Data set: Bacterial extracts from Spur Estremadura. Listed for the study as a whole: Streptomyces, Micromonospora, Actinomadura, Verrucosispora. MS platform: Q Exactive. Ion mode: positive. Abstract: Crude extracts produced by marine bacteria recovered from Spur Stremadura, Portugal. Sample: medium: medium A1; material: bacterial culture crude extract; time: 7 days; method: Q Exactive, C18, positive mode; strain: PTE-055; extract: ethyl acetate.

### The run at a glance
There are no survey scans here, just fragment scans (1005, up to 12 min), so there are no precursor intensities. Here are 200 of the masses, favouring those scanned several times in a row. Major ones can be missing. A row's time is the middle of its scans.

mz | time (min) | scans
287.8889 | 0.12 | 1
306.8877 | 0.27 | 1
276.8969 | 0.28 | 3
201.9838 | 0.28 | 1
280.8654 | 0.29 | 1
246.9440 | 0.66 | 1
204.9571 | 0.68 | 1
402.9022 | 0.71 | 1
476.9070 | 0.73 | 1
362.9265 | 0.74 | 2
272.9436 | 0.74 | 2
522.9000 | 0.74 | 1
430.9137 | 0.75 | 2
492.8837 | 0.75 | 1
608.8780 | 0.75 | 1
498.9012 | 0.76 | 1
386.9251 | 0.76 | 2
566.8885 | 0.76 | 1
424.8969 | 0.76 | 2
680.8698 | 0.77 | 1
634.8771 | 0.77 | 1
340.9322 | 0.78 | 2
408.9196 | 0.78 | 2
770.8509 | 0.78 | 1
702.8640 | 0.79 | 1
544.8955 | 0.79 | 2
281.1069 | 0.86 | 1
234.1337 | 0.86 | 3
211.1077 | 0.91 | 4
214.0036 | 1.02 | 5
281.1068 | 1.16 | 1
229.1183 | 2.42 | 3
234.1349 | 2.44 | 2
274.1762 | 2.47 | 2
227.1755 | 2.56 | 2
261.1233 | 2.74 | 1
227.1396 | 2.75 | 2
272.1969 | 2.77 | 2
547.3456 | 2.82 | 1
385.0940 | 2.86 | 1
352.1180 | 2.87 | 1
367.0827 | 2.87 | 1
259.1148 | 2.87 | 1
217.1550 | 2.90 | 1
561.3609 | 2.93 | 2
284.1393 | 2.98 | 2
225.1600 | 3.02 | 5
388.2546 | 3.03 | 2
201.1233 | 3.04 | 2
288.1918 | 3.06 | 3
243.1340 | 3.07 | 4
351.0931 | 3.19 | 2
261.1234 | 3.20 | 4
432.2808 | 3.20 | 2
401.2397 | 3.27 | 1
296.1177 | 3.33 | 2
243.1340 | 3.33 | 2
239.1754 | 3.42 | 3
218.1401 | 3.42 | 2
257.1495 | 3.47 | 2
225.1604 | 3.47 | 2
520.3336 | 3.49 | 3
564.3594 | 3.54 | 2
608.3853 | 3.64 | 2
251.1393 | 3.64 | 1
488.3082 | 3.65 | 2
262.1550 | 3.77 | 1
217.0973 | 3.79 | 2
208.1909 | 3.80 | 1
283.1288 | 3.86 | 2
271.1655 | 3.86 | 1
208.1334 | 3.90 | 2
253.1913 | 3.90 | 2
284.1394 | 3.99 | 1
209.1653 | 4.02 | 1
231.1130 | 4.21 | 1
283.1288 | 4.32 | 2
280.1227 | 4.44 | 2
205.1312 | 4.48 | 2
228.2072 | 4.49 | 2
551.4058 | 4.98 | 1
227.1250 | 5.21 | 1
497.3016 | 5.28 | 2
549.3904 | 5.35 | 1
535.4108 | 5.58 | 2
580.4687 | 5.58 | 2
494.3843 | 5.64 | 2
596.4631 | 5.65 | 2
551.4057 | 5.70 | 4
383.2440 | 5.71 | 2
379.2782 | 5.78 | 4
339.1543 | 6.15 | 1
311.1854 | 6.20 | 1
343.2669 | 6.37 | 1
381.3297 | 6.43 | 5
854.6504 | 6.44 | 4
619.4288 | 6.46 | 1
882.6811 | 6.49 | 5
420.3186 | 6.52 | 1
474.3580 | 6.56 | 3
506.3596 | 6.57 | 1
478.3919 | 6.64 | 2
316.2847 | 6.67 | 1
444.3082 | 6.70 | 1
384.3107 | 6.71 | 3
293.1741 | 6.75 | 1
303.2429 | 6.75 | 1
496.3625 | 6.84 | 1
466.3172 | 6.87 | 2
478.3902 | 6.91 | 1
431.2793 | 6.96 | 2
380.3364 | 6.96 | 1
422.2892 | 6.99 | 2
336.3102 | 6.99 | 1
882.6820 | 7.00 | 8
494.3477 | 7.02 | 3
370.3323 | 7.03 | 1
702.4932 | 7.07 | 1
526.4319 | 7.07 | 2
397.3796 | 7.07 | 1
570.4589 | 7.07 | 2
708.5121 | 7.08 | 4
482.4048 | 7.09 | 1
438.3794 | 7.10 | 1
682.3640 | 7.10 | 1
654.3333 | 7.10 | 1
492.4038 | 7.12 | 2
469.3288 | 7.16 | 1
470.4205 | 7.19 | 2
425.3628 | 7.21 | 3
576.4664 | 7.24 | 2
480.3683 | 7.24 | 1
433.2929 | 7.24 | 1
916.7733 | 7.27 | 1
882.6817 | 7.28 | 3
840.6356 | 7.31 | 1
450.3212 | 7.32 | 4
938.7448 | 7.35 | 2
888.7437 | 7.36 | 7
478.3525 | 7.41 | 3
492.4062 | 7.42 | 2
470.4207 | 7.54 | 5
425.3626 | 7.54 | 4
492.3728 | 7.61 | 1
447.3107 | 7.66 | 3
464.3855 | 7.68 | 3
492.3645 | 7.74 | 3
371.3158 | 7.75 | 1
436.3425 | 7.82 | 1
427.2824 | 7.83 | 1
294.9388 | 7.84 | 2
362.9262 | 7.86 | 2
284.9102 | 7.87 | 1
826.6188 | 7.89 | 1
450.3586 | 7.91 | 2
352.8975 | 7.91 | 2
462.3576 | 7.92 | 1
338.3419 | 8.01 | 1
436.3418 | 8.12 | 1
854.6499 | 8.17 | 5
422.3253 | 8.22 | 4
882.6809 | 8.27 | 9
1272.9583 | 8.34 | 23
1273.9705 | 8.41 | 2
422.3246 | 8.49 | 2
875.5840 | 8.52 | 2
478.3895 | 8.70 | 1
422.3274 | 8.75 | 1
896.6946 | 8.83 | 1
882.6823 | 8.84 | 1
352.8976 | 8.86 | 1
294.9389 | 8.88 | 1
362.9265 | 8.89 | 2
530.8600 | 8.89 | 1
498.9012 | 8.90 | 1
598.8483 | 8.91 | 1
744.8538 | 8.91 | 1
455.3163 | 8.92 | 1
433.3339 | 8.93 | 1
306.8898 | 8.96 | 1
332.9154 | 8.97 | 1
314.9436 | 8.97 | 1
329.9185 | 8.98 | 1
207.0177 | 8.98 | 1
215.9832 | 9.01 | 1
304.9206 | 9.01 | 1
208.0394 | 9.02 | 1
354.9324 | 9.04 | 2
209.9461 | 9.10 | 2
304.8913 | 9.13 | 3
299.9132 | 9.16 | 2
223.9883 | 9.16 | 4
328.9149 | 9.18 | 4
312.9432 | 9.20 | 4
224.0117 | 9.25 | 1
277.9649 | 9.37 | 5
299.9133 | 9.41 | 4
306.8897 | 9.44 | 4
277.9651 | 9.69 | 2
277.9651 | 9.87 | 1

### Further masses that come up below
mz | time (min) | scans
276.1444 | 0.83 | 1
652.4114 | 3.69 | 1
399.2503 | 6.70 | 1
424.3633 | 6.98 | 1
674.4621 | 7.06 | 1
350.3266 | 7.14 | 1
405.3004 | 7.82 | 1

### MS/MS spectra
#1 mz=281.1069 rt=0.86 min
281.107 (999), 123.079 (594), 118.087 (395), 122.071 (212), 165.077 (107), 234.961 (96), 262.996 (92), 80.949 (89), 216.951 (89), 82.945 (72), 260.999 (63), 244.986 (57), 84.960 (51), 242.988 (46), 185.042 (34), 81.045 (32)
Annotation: Tentatively Cc1ncc(Cn2c(C)c(CCO)sc2=O)c(N)n1 (C12H16N4O2S, [M+H]+). This scan alone may not settle the call.
Peak assignments: 81.045 = C4H5N2+; 118.087 = C5H12NO2+; 122.071 = C6H8N3+; 123.079 = C6H9N3+•; 165.077 = C7H9N4O+; 281.107 = C12H17N4O2S+ precursor
Possible structures for C12H16N4O2S [M+H]+ (probability): Cc1ncc(Cn2c(C)c(CCO)sc2=O)c(N)n1, p=60%; not listed, p=40%

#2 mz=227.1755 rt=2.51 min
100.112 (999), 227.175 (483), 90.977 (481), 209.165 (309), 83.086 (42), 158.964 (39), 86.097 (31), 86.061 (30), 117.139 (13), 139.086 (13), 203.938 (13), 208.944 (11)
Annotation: Tentatively 1,8-diazacyclotetradecane-2,7-dione, O=C1CCCCC(=O)NCCCCCCN1 (C12H22N2O2, [M+H]+).
Peak assignments: 83.086 = C6H11+; 100.112 = C6H14N+; 209.165 = C12H21N2O+ (loss of H2O); 227.175 = C12H23N2O2+ precursor
Possible structures for C12H22N2O2 [M+H]+ (probability): 1,8-diazacyclotetradecane-2,7-dione, O=C1CCCCC(=O)NCCCCCCN1, p=65%; not listed, p=35%

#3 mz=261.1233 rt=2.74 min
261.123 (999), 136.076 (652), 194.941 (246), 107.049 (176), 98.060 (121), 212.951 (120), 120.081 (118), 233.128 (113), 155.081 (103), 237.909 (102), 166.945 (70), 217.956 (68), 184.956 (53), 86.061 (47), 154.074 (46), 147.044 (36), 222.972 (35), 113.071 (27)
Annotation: [M+H]+ of C14H16N2O3; a weak lead is cyclo(tyrosyl-prolyl), O=C1NC(Cc2ccc(O)cc2)C(=O)N2CCCC12 or something close to it.
Peak assignments: 86.061 = C4H8NO+; 98.060 = C5H8NO+; 107.049 = C7H7O+; 113.071 = C5H9N2O+; 120.081 = C8H10N+; 136.076 = C8H10NO+; 147.044 = C9H7O2+; 155.081 = C7H11N2O2+; 233.128 = C13H17N2O2+ (loss of CO); 261.123 = C14H17N2O3+ precursor

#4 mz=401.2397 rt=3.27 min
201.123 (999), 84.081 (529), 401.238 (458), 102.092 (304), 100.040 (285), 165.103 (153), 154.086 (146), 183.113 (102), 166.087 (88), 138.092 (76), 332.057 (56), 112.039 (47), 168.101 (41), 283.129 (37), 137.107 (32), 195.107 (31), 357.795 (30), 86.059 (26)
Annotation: Level 3: C18H32N4O6 | [M+H]+ | Bisucaberin or isomer | O=C1CCC(=O)N(O)CCCCCNC(=O)CCC(=O)N(O)CCCCCN1. Class: Phenylpropanoids and polyketides / Macrolactams.
Peak assignments: 84.081 = C5H10N+; 100.040 = C4H6NO2+; 102.092 = C5H12NO+; 112.039 = C5H6NO2+; 137.107 = C8H13N2+; 138.092 = C8H12NO+; 154.086 = C8H12NO2+; 165.103 = C9H13N2O+; 166.087 = C9H12NO2+; 183.113 = C9H15N2O2+; 201.123 = C9H17N2O3+; 283.129 = C13H19N2O5+; 401.238 = C18H33N4O6+ precursor

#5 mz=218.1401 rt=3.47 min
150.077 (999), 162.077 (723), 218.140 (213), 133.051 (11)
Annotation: Tentatively 9-methyl-N-(3-methylbut-2-enyl)purin-6-amine, CC(C)=CCNc1ncnc2c1ncn2C (C11H15N5, [M+H]+).
Peak assignments: 150.077 = C6H8N5+ (loss of C5H8); 162.077 = C7H8N5+ (loss of C4H8); 218.140 = C11H16N5+ precursor
Possible structures for C11H15N5 [M+H]+ (probability): 9-methyl-N-(3-methylbut-2-enyl)purin-6-amine, CC(C)=CCNc1ncnc2c1ncn2C, p=51%; CC(C)=CCNc1ncnc2c1cnn2C, p=7%; 7-methyl-N-(3-methylbut-2-enyl)purin-6-amine, CC(C)=CCNc1ncnc2ncn(C)c12, p=7%; not listed, p=35%

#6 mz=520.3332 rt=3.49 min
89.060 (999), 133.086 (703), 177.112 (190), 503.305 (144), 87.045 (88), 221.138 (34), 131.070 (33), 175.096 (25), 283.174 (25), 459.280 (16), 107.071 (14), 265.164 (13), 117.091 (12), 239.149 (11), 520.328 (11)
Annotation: Level 2: undecaethylene glycol | C22H46O12 | [M+NH4]+ | OCCOCCOCCOCCOCCOCCOCCOCCOCCOCCOCCO.
Peak assignments: 87.045 = C4H7O2+; 89.060 = C4H9O2+ (piece *CCOCCO); 131.070 = C6H11O3+; 133.086 = C6H13O3+ (piece *CCOCCOCCO); 175.096 = C8H15O4+; 177.112 = C8H17O4+ (piece *CCOCCOCCOCCO); 221.138 = C10H21O5+ (piece *CCOCCOCCOCCOCCO); 503.305 = C22H47O12+ (loss of NH3); 520.328 = C22H50NO12+ precursor

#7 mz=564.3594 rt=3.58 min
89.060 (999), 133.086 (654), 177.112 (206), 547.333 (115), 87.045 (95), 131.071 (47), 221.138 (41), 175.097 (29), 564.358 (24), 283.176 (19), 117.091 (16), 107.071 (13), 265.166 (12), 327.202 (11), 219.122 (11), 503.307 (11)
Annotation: [M+NH4]+ of dodecaethylene glycol (C24H50O13); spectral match. OCCOCCOCCOCCOCCOCCOCCOCCOCCOCCOCCOCCO No standard was run, so an isomer is possible.
Peak assignments: 87.045 = C4H7O2+; 89.060 = C4H9O2+ (piece *CCOCCO); 117.091 = C6H13O2+; 131.071 = C6H11O3+; 133.086 = C6H13O3+ (piece *CCOCCOCCO); 175.097 = C8H15O4+; 177.112 = C8H17O4+ (piece *CCOCCOCCOCCO); 221.138 = C10H21O5+ (piece *CCOCCOCCOCCOCCO); 265.166 = C12H25O6+ (piece *CCOCCOCCOCCOCCOCCO); 503.307 = C22H47O12+ (piece *OCCOCCOCCOCCOCCOCCOCCOCCOCCOCCOCCO); 547.333 = C24H51O13+ (loss of NH3); 564.358 = C24H54NO13+ precursor

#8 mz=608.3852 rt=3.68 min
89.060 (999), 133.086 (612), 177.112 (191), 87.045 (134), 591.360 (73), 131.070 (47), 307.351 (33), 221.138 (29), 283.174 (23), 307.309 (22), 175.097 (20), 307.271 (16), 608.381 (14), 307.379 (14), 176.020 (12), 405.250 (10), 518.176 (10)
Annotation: Best structure, with high confidence: HO-PEG13-OH, OCCOCCOCCOCCOCCOCCOCCOCCOCCOCCOCCOCCOCCO (C26H54O14, [M+NH4]+).
Peak assignments: 87.045 = C4H7O2+; 89.060 = C4H9O2+ (piece *CCOCCO); 131.070 = C6H11O3+; 133.086 = C6H13O3+ (piece *CCOCCOCCO); 177.112 = C8H17O4+ (piece *CCOCCOCCOCCO); 591.360 = C26H55O14+ (loss of NH3); 608.381 = C26H58NO14+ precursor
Possible structures for C26H54O14 [M+NH4]+ (probability): HO-PEG13-OH, OCCOCCOCCOCCOCCOCCOCCOCCOCCOCCOCCOCCOCCO, p=97%; not listed, p=3%

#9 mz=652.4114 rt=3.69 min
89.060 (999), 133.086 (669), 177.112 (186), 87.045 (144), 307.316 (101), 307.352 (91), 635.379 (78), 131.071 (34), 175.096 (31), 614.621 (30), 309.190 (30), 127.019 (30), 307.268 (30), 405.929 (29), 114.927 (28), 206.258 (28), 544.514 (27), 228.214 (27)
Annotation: [M+NH4]+ of C28H58O15, probably HO-PEG14-OH, OCCOCCOCCOCCOCCOCCOCCOCCOCCOCCOCCOCCOCCOCCO. Class: Organooxygen compounds.
Peak assignments: 87.045 = C4H7O2+; 89.060 = C4H9O2+ (piece *CCOCCO); 133.086 = C6H13O3+ (piece *CCOCCOCCO); 177.112 = C8H17O4+ (piece *CCOCCOCCOCCO)
Possible structures for C28H58O15 [M+NH4]+ (probability): HO-PEG14-OH, OCCOCCOCCOCCOCCOCCOCCOCCOCCOCCOCCOCCOCCOCCO, p=84%; not listed, p=16%

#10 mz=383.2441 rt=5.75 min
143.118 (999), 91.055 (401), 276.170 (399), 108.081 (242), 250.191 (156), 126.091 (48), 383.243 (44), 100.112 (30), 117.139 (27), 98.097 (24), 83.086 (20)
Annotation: [M+H]+ of C22H30N4O2, probably 1-benzyl-3-[6-(benzylcarbamoylamino)hexyl]urea, O=C(NCCCCCCNC(=O)NCc1ccccc1)NCc1ccccc1. Class: Benzene and substituted derivatives.
Peak assignments: 91.055 = C7H7+ benzyl/tropylium; 108.081 = C7H10N+ (piece *NCc1ccccc1); 126.091 = C7H12NO+; 143.118 = C7H15N2O+; 250.191 = C14H24N3O+ (piece *NCCCCCCNC(=O)NCc1ccccc1); 276.170 = C15H22N3O2+ (piece *C(=O)NCCCCCCNC(=O)NCc1ccccc1); 383.243 = C22H31N4O2+ precursor
Possible structures for C22H30N4O2 [M+H]+ (probability): 1-benzyl-3-[6-(benzylcarbamoylamino)hexyl]urea, O=C(NCCCCCCNC(=O)NCc1ccccc1)NCc1ccccc1, p=74%; not listed, p=26%

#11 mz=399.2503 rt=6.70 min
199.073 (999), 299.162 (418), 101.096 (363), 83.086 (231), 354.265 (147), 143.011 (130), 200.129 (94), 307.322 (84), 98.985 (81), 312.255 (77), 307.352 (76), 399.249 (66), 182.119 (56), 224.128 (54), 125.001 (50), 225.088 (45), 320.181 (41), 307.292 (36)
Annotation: C18H39O7P, [M+H]+: Tri(butoxyethyl)phosphate or an isomer (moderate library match). O(CCOCCCC)P(=O)(OCCOCCCC)OCCOCCCC.
Peak assignments: 83.086 = C6H11+; 98.985 = H4O4P+; 101.096 = C6H13O+; 125.001 = C2H6O4P+; 143.011 = C2H8O5P+; 199.073 = C6H16O5P+; 225.088 = C8H18O5P+; 299.162 = C12H28O6P+; 399.249 = C18H40O7P+ precursor

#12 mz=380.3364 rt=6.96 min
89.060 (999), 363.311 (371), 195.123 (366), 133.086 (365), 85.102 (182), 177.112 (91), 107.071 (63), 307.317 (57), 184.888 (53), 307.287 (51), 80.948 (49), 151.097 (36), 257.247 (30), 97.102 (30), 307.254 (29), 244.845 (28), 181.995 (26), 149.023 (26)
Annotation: [M+NH4]+ of C20H42O5; probably 3,6,9,12-Tetraoxatetracosan-1-ol, CCCCCCCCCCCCOCCOCCOCCOCCO or a near isomer.
Peak assignments: 85.102 = C6H13+; 107.071 = C4H11O3+; 195.123 = C8H19O5+; 363.311 = C20H43O5+ (loss of NH3)

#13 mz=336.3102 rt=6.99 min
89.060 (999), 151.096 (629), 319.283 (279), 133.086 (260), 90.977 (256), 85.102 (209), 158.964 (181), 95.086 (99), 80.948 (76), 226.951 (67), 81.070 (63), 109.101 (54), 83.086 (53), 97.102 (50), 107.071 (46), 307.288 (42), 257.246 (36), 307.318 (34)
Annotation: [M+NH4]+ of C18H38O4; probably Triethylene Glycol Monododecyl Ether, CCCCCCCCCCCCOCCOCCOCCO or a near isomer. Class: Organooxygen compounds.
Peak assignments: 81.070 = C6H9+; 83.086 = C6H11+; 85.102 = C6H13+; 95.086 = C7H11+; 97.102 = C7H13+; 107.071 = C4H11O3+; 109.101 = C8H13+; 151.096 = C6H15O4+

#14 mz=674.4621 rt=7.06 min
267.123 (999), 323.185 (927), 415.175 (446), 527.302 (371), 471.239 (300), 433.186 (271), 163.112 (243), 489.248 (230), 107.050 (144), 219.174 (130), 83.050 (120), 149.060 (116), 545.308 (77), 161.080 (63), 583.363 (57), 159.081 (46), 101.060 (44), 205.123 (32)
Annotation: [M+NH4]+ of C39H60O8, probably CC(C)(C)c1cc(CCC(=O)OCC(CO)(CO)COC(=O)CCc2cc(C(C)(C)C)c(O)c(C(C)(C)C)c2)cc(C(C)(C)C)c1O. Class: Benzene and substituted derivatives.
Peak assignments: 83.050 = C5H7O+; 101.060 = C5H9O2+; 107.050 = C7H7O+ hydroxybenzyl; 149.060 = C9H9O2+; 159.081 = C11H11O+; 161.080 = C7H13O4+; 163.112 = C11H15O+; 219.174 = C15H23O+ (piece *Cc1cc(C(C)(C)C)c(O)c(C(C)(C)C)c1); 267.123 = C14H19O5+; 323.185 = C18H27O5+; 433.186 = C23H29O8+; 489.248 = C27H37O8+
Possible structures for C39H60O8 [M+NH4]+ (probability): CC(C)(C)c1cc(CCC(=O)OCC(CO)(CO)COC(=O)CCc2cc(C(C)(C)C)c(O)c(C(C)(C)C)c2)cc(C(C)(C)C)c1O, p=77%; not listed, p=23%

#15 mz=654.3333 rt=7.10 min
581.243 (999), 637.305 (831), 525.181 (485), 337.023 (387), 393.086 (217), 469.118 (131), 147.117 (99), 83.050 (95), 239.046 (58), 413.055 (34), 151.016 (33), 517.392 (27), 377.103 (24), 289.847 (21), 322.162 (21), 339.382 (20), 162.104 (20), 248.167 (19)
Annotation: Tentatively CC(C)(C)c1ccc(OP2(=O)OCC3(CO2)COP(=O)(Oc2ccc(C(C)(C)C)cc2C(C)(C)C)OC3)c(C(C)(C)C)c1 (C33H50O8P2, [M+NH4]+). Class: Organic phosphoric acids and derivatives.
Peak assignments: 83.050 = C5H7O+; 147.117 = C11H15+; 239.046 = C11H12O4P+; 337.023 = C11H15O8P2+; 393.086 = C15H23O8P2+; 469.118 = C21H27O8P2+; 525.181 = C25H35O8P2+; 581.243 = C29H43O8P2+ (loss of C4H11N); 637.305 = C33H51O8P2+ (loss of NH3)
Possible structures for C33H50O8P2 [M+NH4]+ (probability): CC(C)(C)c1ccc(OP2(=O)OCC3(CO2)COP(=O)(Oc2ccc(C(C)(C)C)cc2C(C)(C)C)OC3)c(C(C)(C)C)c1, p=66%; not listed, p=34%

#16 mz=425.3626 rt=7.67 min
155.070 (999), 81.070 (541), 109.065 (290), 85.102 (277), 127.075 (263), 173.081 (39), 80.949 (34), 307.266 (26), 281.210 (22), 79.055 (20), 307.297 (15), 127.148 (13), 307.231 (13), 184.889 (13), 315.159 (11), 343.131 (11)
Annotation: [M+H]+ of C26H48O4, probably DINCH, CC(C)CCCCCCOC(=O)C1CCCCC1C(=O)OCCCCCCC(C)C. Class: Fatty Acyls.
Peak assignments: 81.070 = C6H9+; 85.102 = C6H13+ (piece *CCCC(C)C); 109.065 = C7H9O+; 127.075 = C7H11O2+; 155.070 = C8H11O3+
Possible structures for C26H48O4 [M+H]+ (probability): DINCH, CC(C)CCCCCCOC(=O)C1CCCCC1C(=O)OCCCCCCC(C)C, p=82%; dinonyl cyclohexane-1,2-dicarboxylate, CCCCCCCCCOC(=O)C1CCCCC1C(=O)OCCCCCCCCC, p=4%; not listed, p=14%

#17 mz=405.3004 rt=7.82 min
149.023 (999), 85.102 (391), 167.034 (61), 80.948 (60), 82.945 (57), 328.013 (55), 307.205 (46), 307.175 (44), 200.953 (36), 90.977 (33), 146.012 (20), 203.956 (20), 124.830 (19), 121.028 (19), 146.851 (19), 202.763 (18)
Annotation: [M+H]+ of C25H40O4; a weak lead is 2-O-(6-methylheptyl) 1-O-nonyl benzene-1,2-dicarboxylate, CCCCCCCCCOC(=O)c1ccccc1C(=O)OCCCCCC(C)C or something close to it.
Peak assignments: 85.102 = C6H13+; 149.023 = C8H5O3+; 167.034 = C8H7O4+; 307.205 = C22H27O+

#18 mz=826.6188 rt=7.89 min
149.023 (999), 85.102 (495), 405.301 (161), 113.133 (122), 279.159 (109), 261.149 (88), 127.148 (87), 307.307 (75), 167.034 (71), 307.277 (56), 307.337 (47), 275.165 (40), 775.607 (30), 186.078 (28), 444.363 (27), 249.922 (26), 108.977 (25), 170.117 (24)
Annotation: Appears at about the same time as scan 17, and the two masses fit one molecule, C25H40O4, as [M+H]+ there and [2M+NH4]+ here. [2M+NH4]+ of C25H40O4; a weak lead is 2-O-(6-methylheptyl) 1-O-nonyl benzene-1,2-dicarboxylate, CCCCCCCCCOC(=O)c1ccccc1C(=O)OCCCCCC(C)C or something close to it. Class: Benzene and substituted derivatives. This ion alone may not settle the call.
Peak assignments: 85.102 = C6H13+; 113.133 = C8H17+; 127.148 = C9H19+; 149.023 = C8H5O3+; 167.034 = C8H7O4+; 261.149 = C16H21O3+; 279.159 = C16H23O4+; 307.337 = C22H43+; 405.301 = C25H41O4+

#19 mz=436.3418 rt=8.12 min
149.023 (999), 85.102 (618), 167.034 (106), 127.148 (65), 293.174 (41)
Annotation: [M+NH4]+ of C26H42O4; probably Diisononyl phthalate, CC(C)CCCCCCOC(=O)c1ccccc1C(=O)OCCCCCCC(C)C or a near isomer. Class: Benzene and substituted derivatives.
Peak assignments: 85.102 = C6H13+; 127.148 = C9H19+; 149.023 = C8H5O3+; 167.034 = C8H7O4+; 293.174 = C17H25O4+

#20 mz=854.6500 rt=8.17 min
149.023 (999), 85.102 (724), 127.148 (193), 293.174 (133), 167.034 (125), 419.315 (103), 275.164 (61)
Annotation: Comes out with scan 19, and together they fit one molecule, C26H42O4, as [M+NH4]+ there and [2M+NH4]+ here. [2M+NH4]+ of C26H42O4; a weak lead is Diisononyl phthalate, CC(C)CCCCCCOC(=O)c1ccccc1C(=O)OCCCCCCC(C)C or something close to it. This ion alone may not settle the call.
Peak assignments: 85.102 = C6H13+; 127.148 = C9H19+; 149.023 = C8H5O3+; 167.034 = C8H7O4+; 275.164 = C17H23O3+; 293.174 = C17H25O4+; 419.315 = C26H43O4+

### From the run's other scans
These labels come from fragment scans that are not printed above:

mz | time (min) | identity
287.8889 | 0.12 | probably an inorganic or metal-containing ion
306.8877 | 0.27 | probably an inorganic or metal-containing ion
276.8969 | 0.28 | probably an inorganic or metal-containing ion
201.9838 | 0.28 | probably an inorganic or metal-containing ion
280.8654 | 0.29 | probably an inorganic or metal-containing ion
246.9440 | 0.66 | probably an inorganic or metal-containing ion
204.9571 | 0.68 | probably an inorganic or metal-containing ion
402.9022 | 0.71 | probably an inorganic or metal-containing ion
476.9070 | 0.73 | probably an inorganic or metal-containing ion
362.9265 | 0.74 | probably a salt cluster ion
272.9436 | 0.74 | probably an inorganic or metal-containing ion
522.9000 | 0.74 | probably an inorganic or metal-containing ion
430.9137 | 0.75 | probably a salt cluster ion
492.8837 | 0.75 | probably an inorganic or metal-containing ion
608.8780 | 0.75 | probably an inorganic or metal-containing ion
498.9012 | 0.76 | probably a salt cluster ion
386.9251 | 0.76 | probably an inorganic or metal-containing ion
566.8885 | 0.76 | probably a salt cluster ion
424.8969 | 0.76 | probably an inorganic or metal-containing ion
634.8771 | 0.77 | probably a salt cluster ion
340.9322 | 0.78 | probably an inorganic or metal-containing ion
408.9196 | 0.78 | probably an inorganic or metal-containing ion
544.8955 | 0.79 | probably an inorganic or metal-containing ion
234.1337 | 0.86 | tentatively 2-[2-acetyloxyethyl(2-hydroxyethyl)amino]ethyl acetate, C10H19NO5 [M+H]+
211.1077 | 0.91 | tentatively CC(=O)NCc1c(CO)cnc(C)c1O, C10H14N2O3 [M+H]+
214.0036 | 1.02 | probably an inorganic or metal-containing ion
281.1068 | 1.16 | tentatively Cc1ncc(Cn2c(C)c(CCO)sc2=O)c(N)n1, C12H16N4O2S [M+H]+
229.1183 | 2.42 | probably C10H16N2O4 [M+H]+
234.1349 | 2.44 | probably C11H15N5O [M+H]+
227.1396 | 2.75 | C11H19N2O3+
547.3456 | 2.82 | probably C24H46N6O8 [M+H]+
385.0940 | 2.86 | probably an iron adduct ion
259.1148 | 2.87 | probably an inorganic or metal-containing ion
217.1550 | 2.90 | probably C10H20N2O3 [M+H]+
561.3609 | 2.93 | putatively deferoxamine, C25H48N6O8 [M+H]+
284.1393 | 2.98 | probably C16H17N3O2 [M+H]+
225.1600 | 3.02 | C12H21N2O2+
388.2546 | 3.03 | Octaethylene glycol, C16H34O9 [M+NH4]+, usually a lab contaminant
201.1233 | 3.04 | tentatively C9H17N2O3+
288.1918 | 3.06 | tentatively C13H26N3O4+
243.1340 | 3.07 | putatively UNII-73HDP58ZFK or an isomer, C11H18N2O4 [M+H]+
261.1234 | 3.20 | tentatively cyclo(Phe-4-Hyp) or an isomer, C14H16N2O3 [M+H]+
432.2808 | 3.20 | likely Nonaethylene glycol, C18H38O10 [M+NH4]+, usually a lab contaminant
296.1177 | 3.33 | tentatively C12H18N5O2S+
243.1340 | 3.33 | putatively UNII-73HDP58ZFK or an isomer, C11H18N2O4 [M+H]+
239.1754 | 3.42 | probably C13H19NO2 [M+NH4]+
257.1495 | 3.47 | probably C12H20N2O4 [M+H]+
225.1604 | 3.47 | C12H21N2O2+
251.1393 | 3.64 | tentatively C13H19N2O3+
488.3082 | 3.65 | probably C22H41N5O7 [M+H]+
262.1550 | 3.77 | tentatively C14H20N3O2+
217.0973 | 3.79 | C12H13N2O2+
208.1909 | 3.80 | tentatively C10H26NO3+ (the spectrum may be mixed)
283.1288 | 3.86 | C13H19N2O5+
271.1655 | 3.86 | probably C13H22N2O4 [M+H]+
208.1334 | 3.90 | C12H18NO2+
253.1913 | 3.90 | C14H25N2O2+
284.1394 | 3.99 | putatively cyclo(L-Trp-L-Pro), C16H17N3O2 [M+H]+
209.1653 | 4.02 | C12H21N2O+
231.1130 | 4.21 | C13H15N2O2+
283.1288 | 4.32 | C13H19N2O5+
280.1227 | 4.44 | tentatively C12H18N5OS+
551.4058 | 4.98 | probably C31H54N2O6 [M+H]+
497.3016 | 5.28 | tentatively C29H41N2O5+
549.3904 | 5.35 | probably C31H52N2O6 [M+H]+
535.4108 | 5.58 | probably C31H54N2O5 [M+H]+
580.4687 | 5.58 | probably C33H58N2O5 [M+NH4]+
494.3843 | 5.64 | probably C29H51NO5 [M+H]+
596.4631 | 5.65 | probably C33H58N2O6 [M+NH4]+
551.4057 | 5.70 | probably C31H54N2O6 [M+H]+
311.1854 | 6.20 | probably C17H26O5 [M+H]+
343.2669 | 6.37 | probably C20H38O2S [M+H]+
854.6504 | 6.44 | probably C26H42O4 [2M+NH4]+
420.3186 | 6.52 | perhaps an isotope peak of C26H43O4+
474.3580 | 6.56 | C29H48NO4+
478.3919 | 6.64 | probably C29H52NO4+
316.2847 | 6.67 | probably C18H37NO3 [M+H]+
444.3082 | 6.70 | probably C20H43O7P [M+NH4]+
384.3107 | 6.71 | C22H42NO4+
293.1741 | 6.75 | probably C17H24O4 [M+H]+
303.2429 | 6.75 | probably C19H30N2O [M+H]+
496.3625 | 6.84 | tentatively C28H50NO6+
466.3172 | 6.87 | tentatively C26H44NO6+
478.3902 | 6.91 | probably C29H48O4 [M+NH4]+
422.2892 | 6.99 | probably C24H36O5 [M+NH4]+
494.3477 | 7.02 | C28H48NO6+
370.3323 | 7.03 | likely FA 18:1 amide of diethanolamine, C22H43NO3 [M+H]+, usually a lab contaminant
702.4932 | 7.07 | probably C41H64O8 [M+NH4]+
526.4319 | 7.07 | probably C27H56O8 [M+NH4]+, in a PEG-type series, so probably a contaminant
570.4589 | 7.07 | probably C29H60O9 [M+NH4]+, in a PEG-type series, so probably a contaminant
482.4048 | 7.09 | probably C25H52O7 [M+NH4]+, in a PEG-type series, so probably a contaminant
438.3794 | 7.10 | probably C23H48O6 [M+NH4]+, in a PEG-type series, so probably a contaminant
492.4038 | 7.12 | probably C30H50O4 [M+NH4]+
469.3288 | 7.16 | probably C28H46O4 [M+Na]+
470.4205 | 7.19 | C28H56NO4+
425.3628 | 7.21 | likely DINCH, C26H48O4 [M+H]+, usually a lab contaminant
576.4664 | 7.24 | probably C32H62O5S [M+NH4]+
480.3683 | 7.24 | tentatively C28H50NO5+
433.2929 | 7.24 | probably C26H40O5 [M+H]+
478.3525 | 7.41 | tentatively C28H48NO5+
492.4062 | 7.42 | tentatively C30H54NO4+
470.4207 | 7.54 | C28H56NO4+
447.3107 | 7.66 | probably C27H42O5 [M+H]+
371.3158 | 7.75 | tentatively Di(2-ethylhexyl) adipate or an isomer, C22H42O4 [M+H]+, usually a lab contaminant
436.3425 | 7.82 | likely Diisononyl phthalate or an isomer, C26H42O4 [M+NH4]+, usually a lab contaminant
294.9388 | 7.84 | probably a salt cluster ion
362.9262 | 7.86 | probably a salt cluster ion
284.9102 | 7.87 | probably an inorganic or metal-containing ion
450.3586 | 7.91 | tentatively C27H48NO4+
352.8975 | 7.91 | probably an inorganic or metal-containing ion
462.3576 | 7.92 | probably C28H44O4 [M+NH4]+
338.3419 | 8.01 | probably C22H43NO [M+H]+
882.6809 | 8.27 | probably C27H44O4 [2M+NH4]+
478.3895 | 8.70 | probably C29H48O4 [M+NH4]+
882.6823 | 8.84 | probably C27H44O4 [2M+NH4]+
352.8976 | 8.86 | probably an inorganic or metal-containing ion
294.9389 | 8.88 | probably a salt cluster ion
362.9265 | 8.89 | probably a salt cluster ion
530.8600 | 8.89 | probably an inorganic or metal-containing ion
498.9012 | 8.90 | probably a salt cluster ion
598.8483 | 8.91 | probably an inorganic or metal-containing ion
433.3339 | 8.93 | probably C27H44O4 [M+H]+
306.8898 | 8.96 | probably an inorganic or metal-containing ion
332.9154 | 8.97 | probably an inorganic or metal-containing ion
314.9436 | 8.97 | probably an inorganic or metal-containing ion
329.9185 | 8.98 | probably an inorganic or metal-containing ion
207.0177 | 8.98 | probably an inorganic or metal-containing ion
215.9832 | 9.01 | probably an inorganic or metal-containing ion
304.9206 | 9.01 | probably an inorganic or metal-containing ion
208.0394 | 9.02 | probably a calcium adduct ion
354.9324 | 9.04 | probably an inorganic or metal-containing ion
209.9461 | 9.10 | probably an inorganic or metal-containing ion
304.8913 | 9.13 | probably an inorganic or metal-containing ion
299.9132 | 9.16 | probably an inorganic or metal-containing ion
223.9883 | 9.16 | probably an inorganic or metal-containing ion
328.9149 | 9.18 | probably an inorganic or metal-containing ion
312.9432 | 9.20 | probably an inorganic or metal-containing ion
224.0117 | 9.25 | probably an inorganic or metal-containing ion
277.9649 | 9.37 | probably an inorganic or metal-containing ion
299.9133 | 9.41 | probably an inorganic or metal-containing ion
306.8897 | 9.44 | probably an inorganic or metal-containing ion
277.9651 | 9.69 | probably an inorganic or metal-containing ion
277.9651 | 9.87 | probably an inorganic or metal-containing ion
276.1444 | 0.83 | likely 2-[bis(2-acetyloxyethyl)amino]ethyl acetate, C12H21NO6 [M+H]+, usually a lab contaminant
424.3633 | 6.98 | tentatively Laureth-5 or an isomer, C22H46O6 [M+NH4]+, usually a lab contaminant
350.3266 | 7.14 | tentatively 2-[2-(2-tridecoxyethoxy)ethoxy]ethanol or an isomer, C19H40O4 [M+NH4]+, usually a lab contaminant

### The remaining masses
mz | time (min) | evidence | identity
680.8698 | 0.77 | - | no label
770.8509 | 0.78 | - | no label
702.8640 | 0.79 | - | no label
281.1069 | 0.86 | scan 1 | tentatively Cc1ncc(Cn2c(C)c(CCO)sc2=O)c(N)n1, C12H16N4O2S [M+H]+
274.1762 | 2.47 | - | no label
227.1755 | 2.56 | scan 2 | tentatively 1,8-diazacyclotetradecane-2,7-dione, C12H22N2O2 [M+H]+, usually a lab contaminant
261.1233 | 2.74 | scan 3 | tentatively cyclo(tyrosyl-prolyl) or an isomer, C14H16N2O3 [M+H]+
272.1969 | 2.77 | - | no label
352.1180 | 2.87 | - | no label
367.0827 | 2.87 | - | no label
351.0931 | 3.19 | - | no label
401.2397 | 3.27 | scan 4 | tentatively Bisucaberin or an isomer, C18H32N4O6 [M+H]+
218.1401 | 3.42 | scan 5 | tentatively 9-methyl-N-(3-methylbut-2-enyl)purin-6-amine, C11H15N5 [M+H]+
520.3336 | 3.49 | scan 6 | putatively undecaethylene glycol, C22H46O12 [M+NH4]+, usually a lab contaminant
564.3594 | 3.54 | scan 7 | putatively dodecaethylene glycol, C24H50O13 [M+NH4]+, usually a lab contaminant
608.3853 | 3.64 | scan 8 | HO-PEG13-OH, C26H54O14 [M+NH4]+, usually a lab contaminant
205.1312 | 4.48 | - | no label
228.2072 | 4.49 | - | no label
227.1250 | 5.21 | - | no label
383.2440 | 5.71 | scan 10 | likely 1-benzyl-3-[6-(benzylcarbamoylamino)hexyl]urea, C22H30N4O2 [M+H]+, usually a lab contaminant
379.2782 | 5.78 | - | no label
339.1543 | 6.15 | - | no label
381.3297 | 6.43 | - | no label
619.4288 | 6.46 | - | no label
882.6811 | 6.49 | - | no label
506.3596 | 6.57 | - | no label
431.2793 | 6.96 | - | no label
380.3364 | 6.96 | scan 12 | likely 3,6,9,12-Tetraoxatetracosan-1-ol or an isomer, C20H42O5 [M+NH4]+, usually a lab contaminant
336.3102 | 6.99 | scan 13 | likely Triethylene Glycol Monododecyl Ether or an isomer, C18H38O4 [M+NH4]+, usually a lab contaminant
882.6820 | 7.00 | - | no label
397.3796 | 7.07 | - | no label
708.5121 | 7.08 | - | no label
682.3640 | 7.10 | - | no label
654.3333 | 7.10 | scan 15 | tentatively CC(C)(C)c1ccc(OP2(=O)OCC3(CO2)COP(=O)(Oc2ccc(C(C)(C)C)cc2C(C)(C)C)OC3)c(C(C)(C)C)c1, C33H50O8P2 [M+NH4]+, usually a lab contaminant
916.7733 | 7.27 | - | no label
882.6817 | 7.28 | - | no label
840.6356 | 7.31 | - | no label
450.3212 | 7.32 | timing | probably [M+NH4]+ of the molecule that gives 433.2929 (C26H40O5)
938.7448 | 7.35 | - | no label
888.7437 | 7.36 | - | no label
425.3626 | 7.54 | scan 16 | likely DINCH, C26H48O4 [M+H]+, usually a lab contaminant
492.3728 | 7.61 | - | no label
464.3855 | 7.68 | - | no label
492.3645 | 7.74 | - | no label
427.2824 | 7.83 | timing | probably [M+Na]+ of the molecule that gives 405.3004 (C25H40O4), usually a lab contaminant
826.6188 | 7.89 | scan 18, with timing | probably [2M+NH4]+ of the molecule that gives 405.3004 (C25H40O4), usually a lab contaminant
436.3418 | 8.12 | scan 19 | likely Diisononyl phthalate or an isomer, C26H42O4 [M+NH4]+, usually a lab contaminant
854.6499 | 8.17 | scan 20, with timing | probably [2M+NH4]+ of the molecule that gives 436.3418 (likely Diisononyl phthalate or an isomer), usually a lab contaminant
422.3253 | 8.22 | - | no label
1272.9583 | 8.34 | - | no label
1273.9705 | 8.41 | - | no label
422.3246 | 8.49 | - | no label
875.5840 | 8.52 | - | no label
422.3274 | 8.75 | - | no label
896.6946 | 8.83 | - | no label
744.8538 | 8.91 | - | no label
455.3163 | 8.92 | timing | probably [M+Na]+ of the molecule that gives 433.3339 (C27H44O4)
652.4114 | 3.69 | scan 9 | likely HO-PEG14-OH, C28H58O15 [M+NH4]+, usually a lab contaminant
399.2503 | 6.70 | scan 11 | tentatively Tri(butoxyethyl)phosphate or an isomer, C18H39O7P [M+H]+, usually a lab contaminant
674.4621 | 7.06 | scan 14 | likely CC(C)(C)c1cc(CCC(=O)OCC(CO)(CO)COC(=O)CCc2cc(C(C)(C)C)c(O)c(C(C)(C)C)c2)cc(C(C)(C)C)c1O, C39H60O8 [M+NH4]+, usually a lab contaminant
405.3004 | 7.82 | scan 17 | tentatively 2-O-(6-methylheptyl) 1-O-nonyl benzene-1,2-dicarboxylate or an isomer, C25H40O4 [M+H]+, usually a lab contaminant

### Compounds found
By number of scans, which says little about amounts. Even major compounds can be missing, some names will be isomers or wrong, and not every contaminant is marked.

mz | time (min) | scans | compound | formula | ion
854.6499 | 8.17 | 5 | likely Diisononyl phthalate or an isomer, usually a lab contaminant | C26H42O4 | probably [2M+NH4]+
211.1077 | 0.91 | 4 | tentatively CC(=O)NCc1c(CO)cnc(C)c1O | C10H14N2O3 | [M+H]+
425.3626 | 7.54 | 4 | likely DINCH, usually a lab contaminant | C26H48O4 | [M+H]+
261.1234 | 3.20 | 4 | tentatively cyclo(Phe-4-Hyp) or an isomer | C14H16N2O3 | [M+H]+
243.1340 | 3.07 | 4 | putatively UNII-73HDP58ZFK or an isomer | C11H18N2O4 | [M+H]+
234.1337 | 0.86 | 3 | tentatively 2-[2-acetyloxyethyl(2-hydroxyethyl)amino]ethyl acetate | C10H19NO5 | [M+H]+
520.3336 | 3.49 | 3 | putatively undecaethylene glycol, usually a lab contaminant | C22H46O12 | [M+NH4]+
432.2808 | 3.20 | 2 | likely Nonaethylene glycol, usually a lab contaminant | C18H38O10 | [M+NH4]+
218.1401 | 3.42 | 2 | tentatively 9-methyl-N-(3-methylbut-2-enyl)purin-6-amine | C11H15N5 | [M+H]+
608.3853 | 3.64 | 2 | HO-PEG13-OH, usually a lab contaminant | C26H54O14 | [M+NH4]+
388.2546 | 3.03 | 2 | Octaethylene glycol, usually a lab contaminant | C16H34O9 | [M+NH4]+
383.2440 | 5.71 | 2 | likely 1-benzyl-3-[6-(benzylcarbamoylamino)hexyl]urea, usually a lab contaminant | C22H30N4O2 | [M+H]+
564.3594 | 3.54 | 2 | putatively dodecaethylene glycol, usually a lab contaminant | C24H50O13 | [M+NH4]+
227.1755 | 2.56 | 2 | tentatively 1,8-diazacyclotetradecane-2,7-dione, usually a lab contaminant | C12H22N2O2 | [M+H]+
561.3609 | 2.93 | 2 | putatively deferoxamine | C25H48N6O8 | [M+H]+
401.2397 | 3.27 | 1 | tentatively Bisucaberin or an isomer | C18H32N4O6 | [M+H]+
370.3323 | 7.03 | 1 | likely FA 18:1 amide of diethanolamine, usually a lab contaminant | C22H43NO3 | [M+H]+
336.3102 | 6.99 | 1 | likely Triethylene Glycol Monododecyl Ether or an isomer, usually a lab contaminant | C18H38O4 | [M+NH4]+
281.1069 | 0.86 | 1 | tentatively Cc1ncc(Cn2c(C)c(CCO)sc2=O)c(N)n1 | C12H16N4O2S | [M+H]+
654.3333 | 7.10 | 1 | tentatively CC(C)(C)c1ccc(OP2(=O)OCC3(CO2)COP(=O)(Oc2ccc(C(C)(C)C)cc2C(C)(C)C)OC3)c(C(C)(C)C)c1, usually a lab contaminant | C33H50O8P2 | [M+NH4]+
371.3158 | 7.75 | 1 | tentatively Di(2-ethylhexyl) adipate or an isomer, usually a lab contaminant | C22H42O4 | [M+H]+
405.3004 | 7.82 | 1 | tentatively 2-O-(6-methylheptyl) 1-O-nonyl benzene-1,2-dicarboxylate or an isomer, usually a lab contaminant | C25H40O4 | [M+H]+
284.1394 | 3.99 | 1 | putatively cyclo(L-Trp-L-Pro) | C16H17N3O2 | [M+H]+
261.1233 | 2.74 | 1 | tentatively cyclo(tyrosyl-prolyl) or an isomer | C14H16N2O3 | [M+H]+
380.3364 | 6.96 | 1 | likely 3,6,9,12-Tetraoxatetracosan-1-ol or an isomer, usually a lab contaminant | C20H42O5 | [M+NH4]+
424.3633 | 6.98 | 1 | tentatively Laureth-5 or an isomer, usually a lab contaminant | C22H46O6 | [M+NH4]+
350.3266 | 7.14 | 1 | tentatively 2-[2-(2-tridecoxyethoxy)ethoxy]ethanol or an isomer, usually a lab contaminant | C19H40O4 | [M+NH4]+
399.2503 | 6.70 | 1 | tentatively Tri(butoxyethyl)phosphate or an isomer, usually a lab contaminant | C18H39O7P | [M+H]+
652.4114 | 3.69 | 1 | likely HO-PEG14-OH, usually a lab contaminant | C28H58O15 | [M+NH4]+
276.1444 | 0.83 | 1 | likely 2-[bis(2-acetyloxyethyl)amino]ethyl acetate, usually a lab contaminant | C12H21NO6 | [M+H]+
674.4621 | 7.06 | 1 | likely CC(C)(C)c1cc(CCC(=O)OCC(CO)(CO)COC(=O)CCc2cc(C(C)(C)C)c(O)c(C(C)(C)C)c2)cc(C(C)(C)C)c1O, usually a lab contaminant | C39H60O8 | [M+NH4]+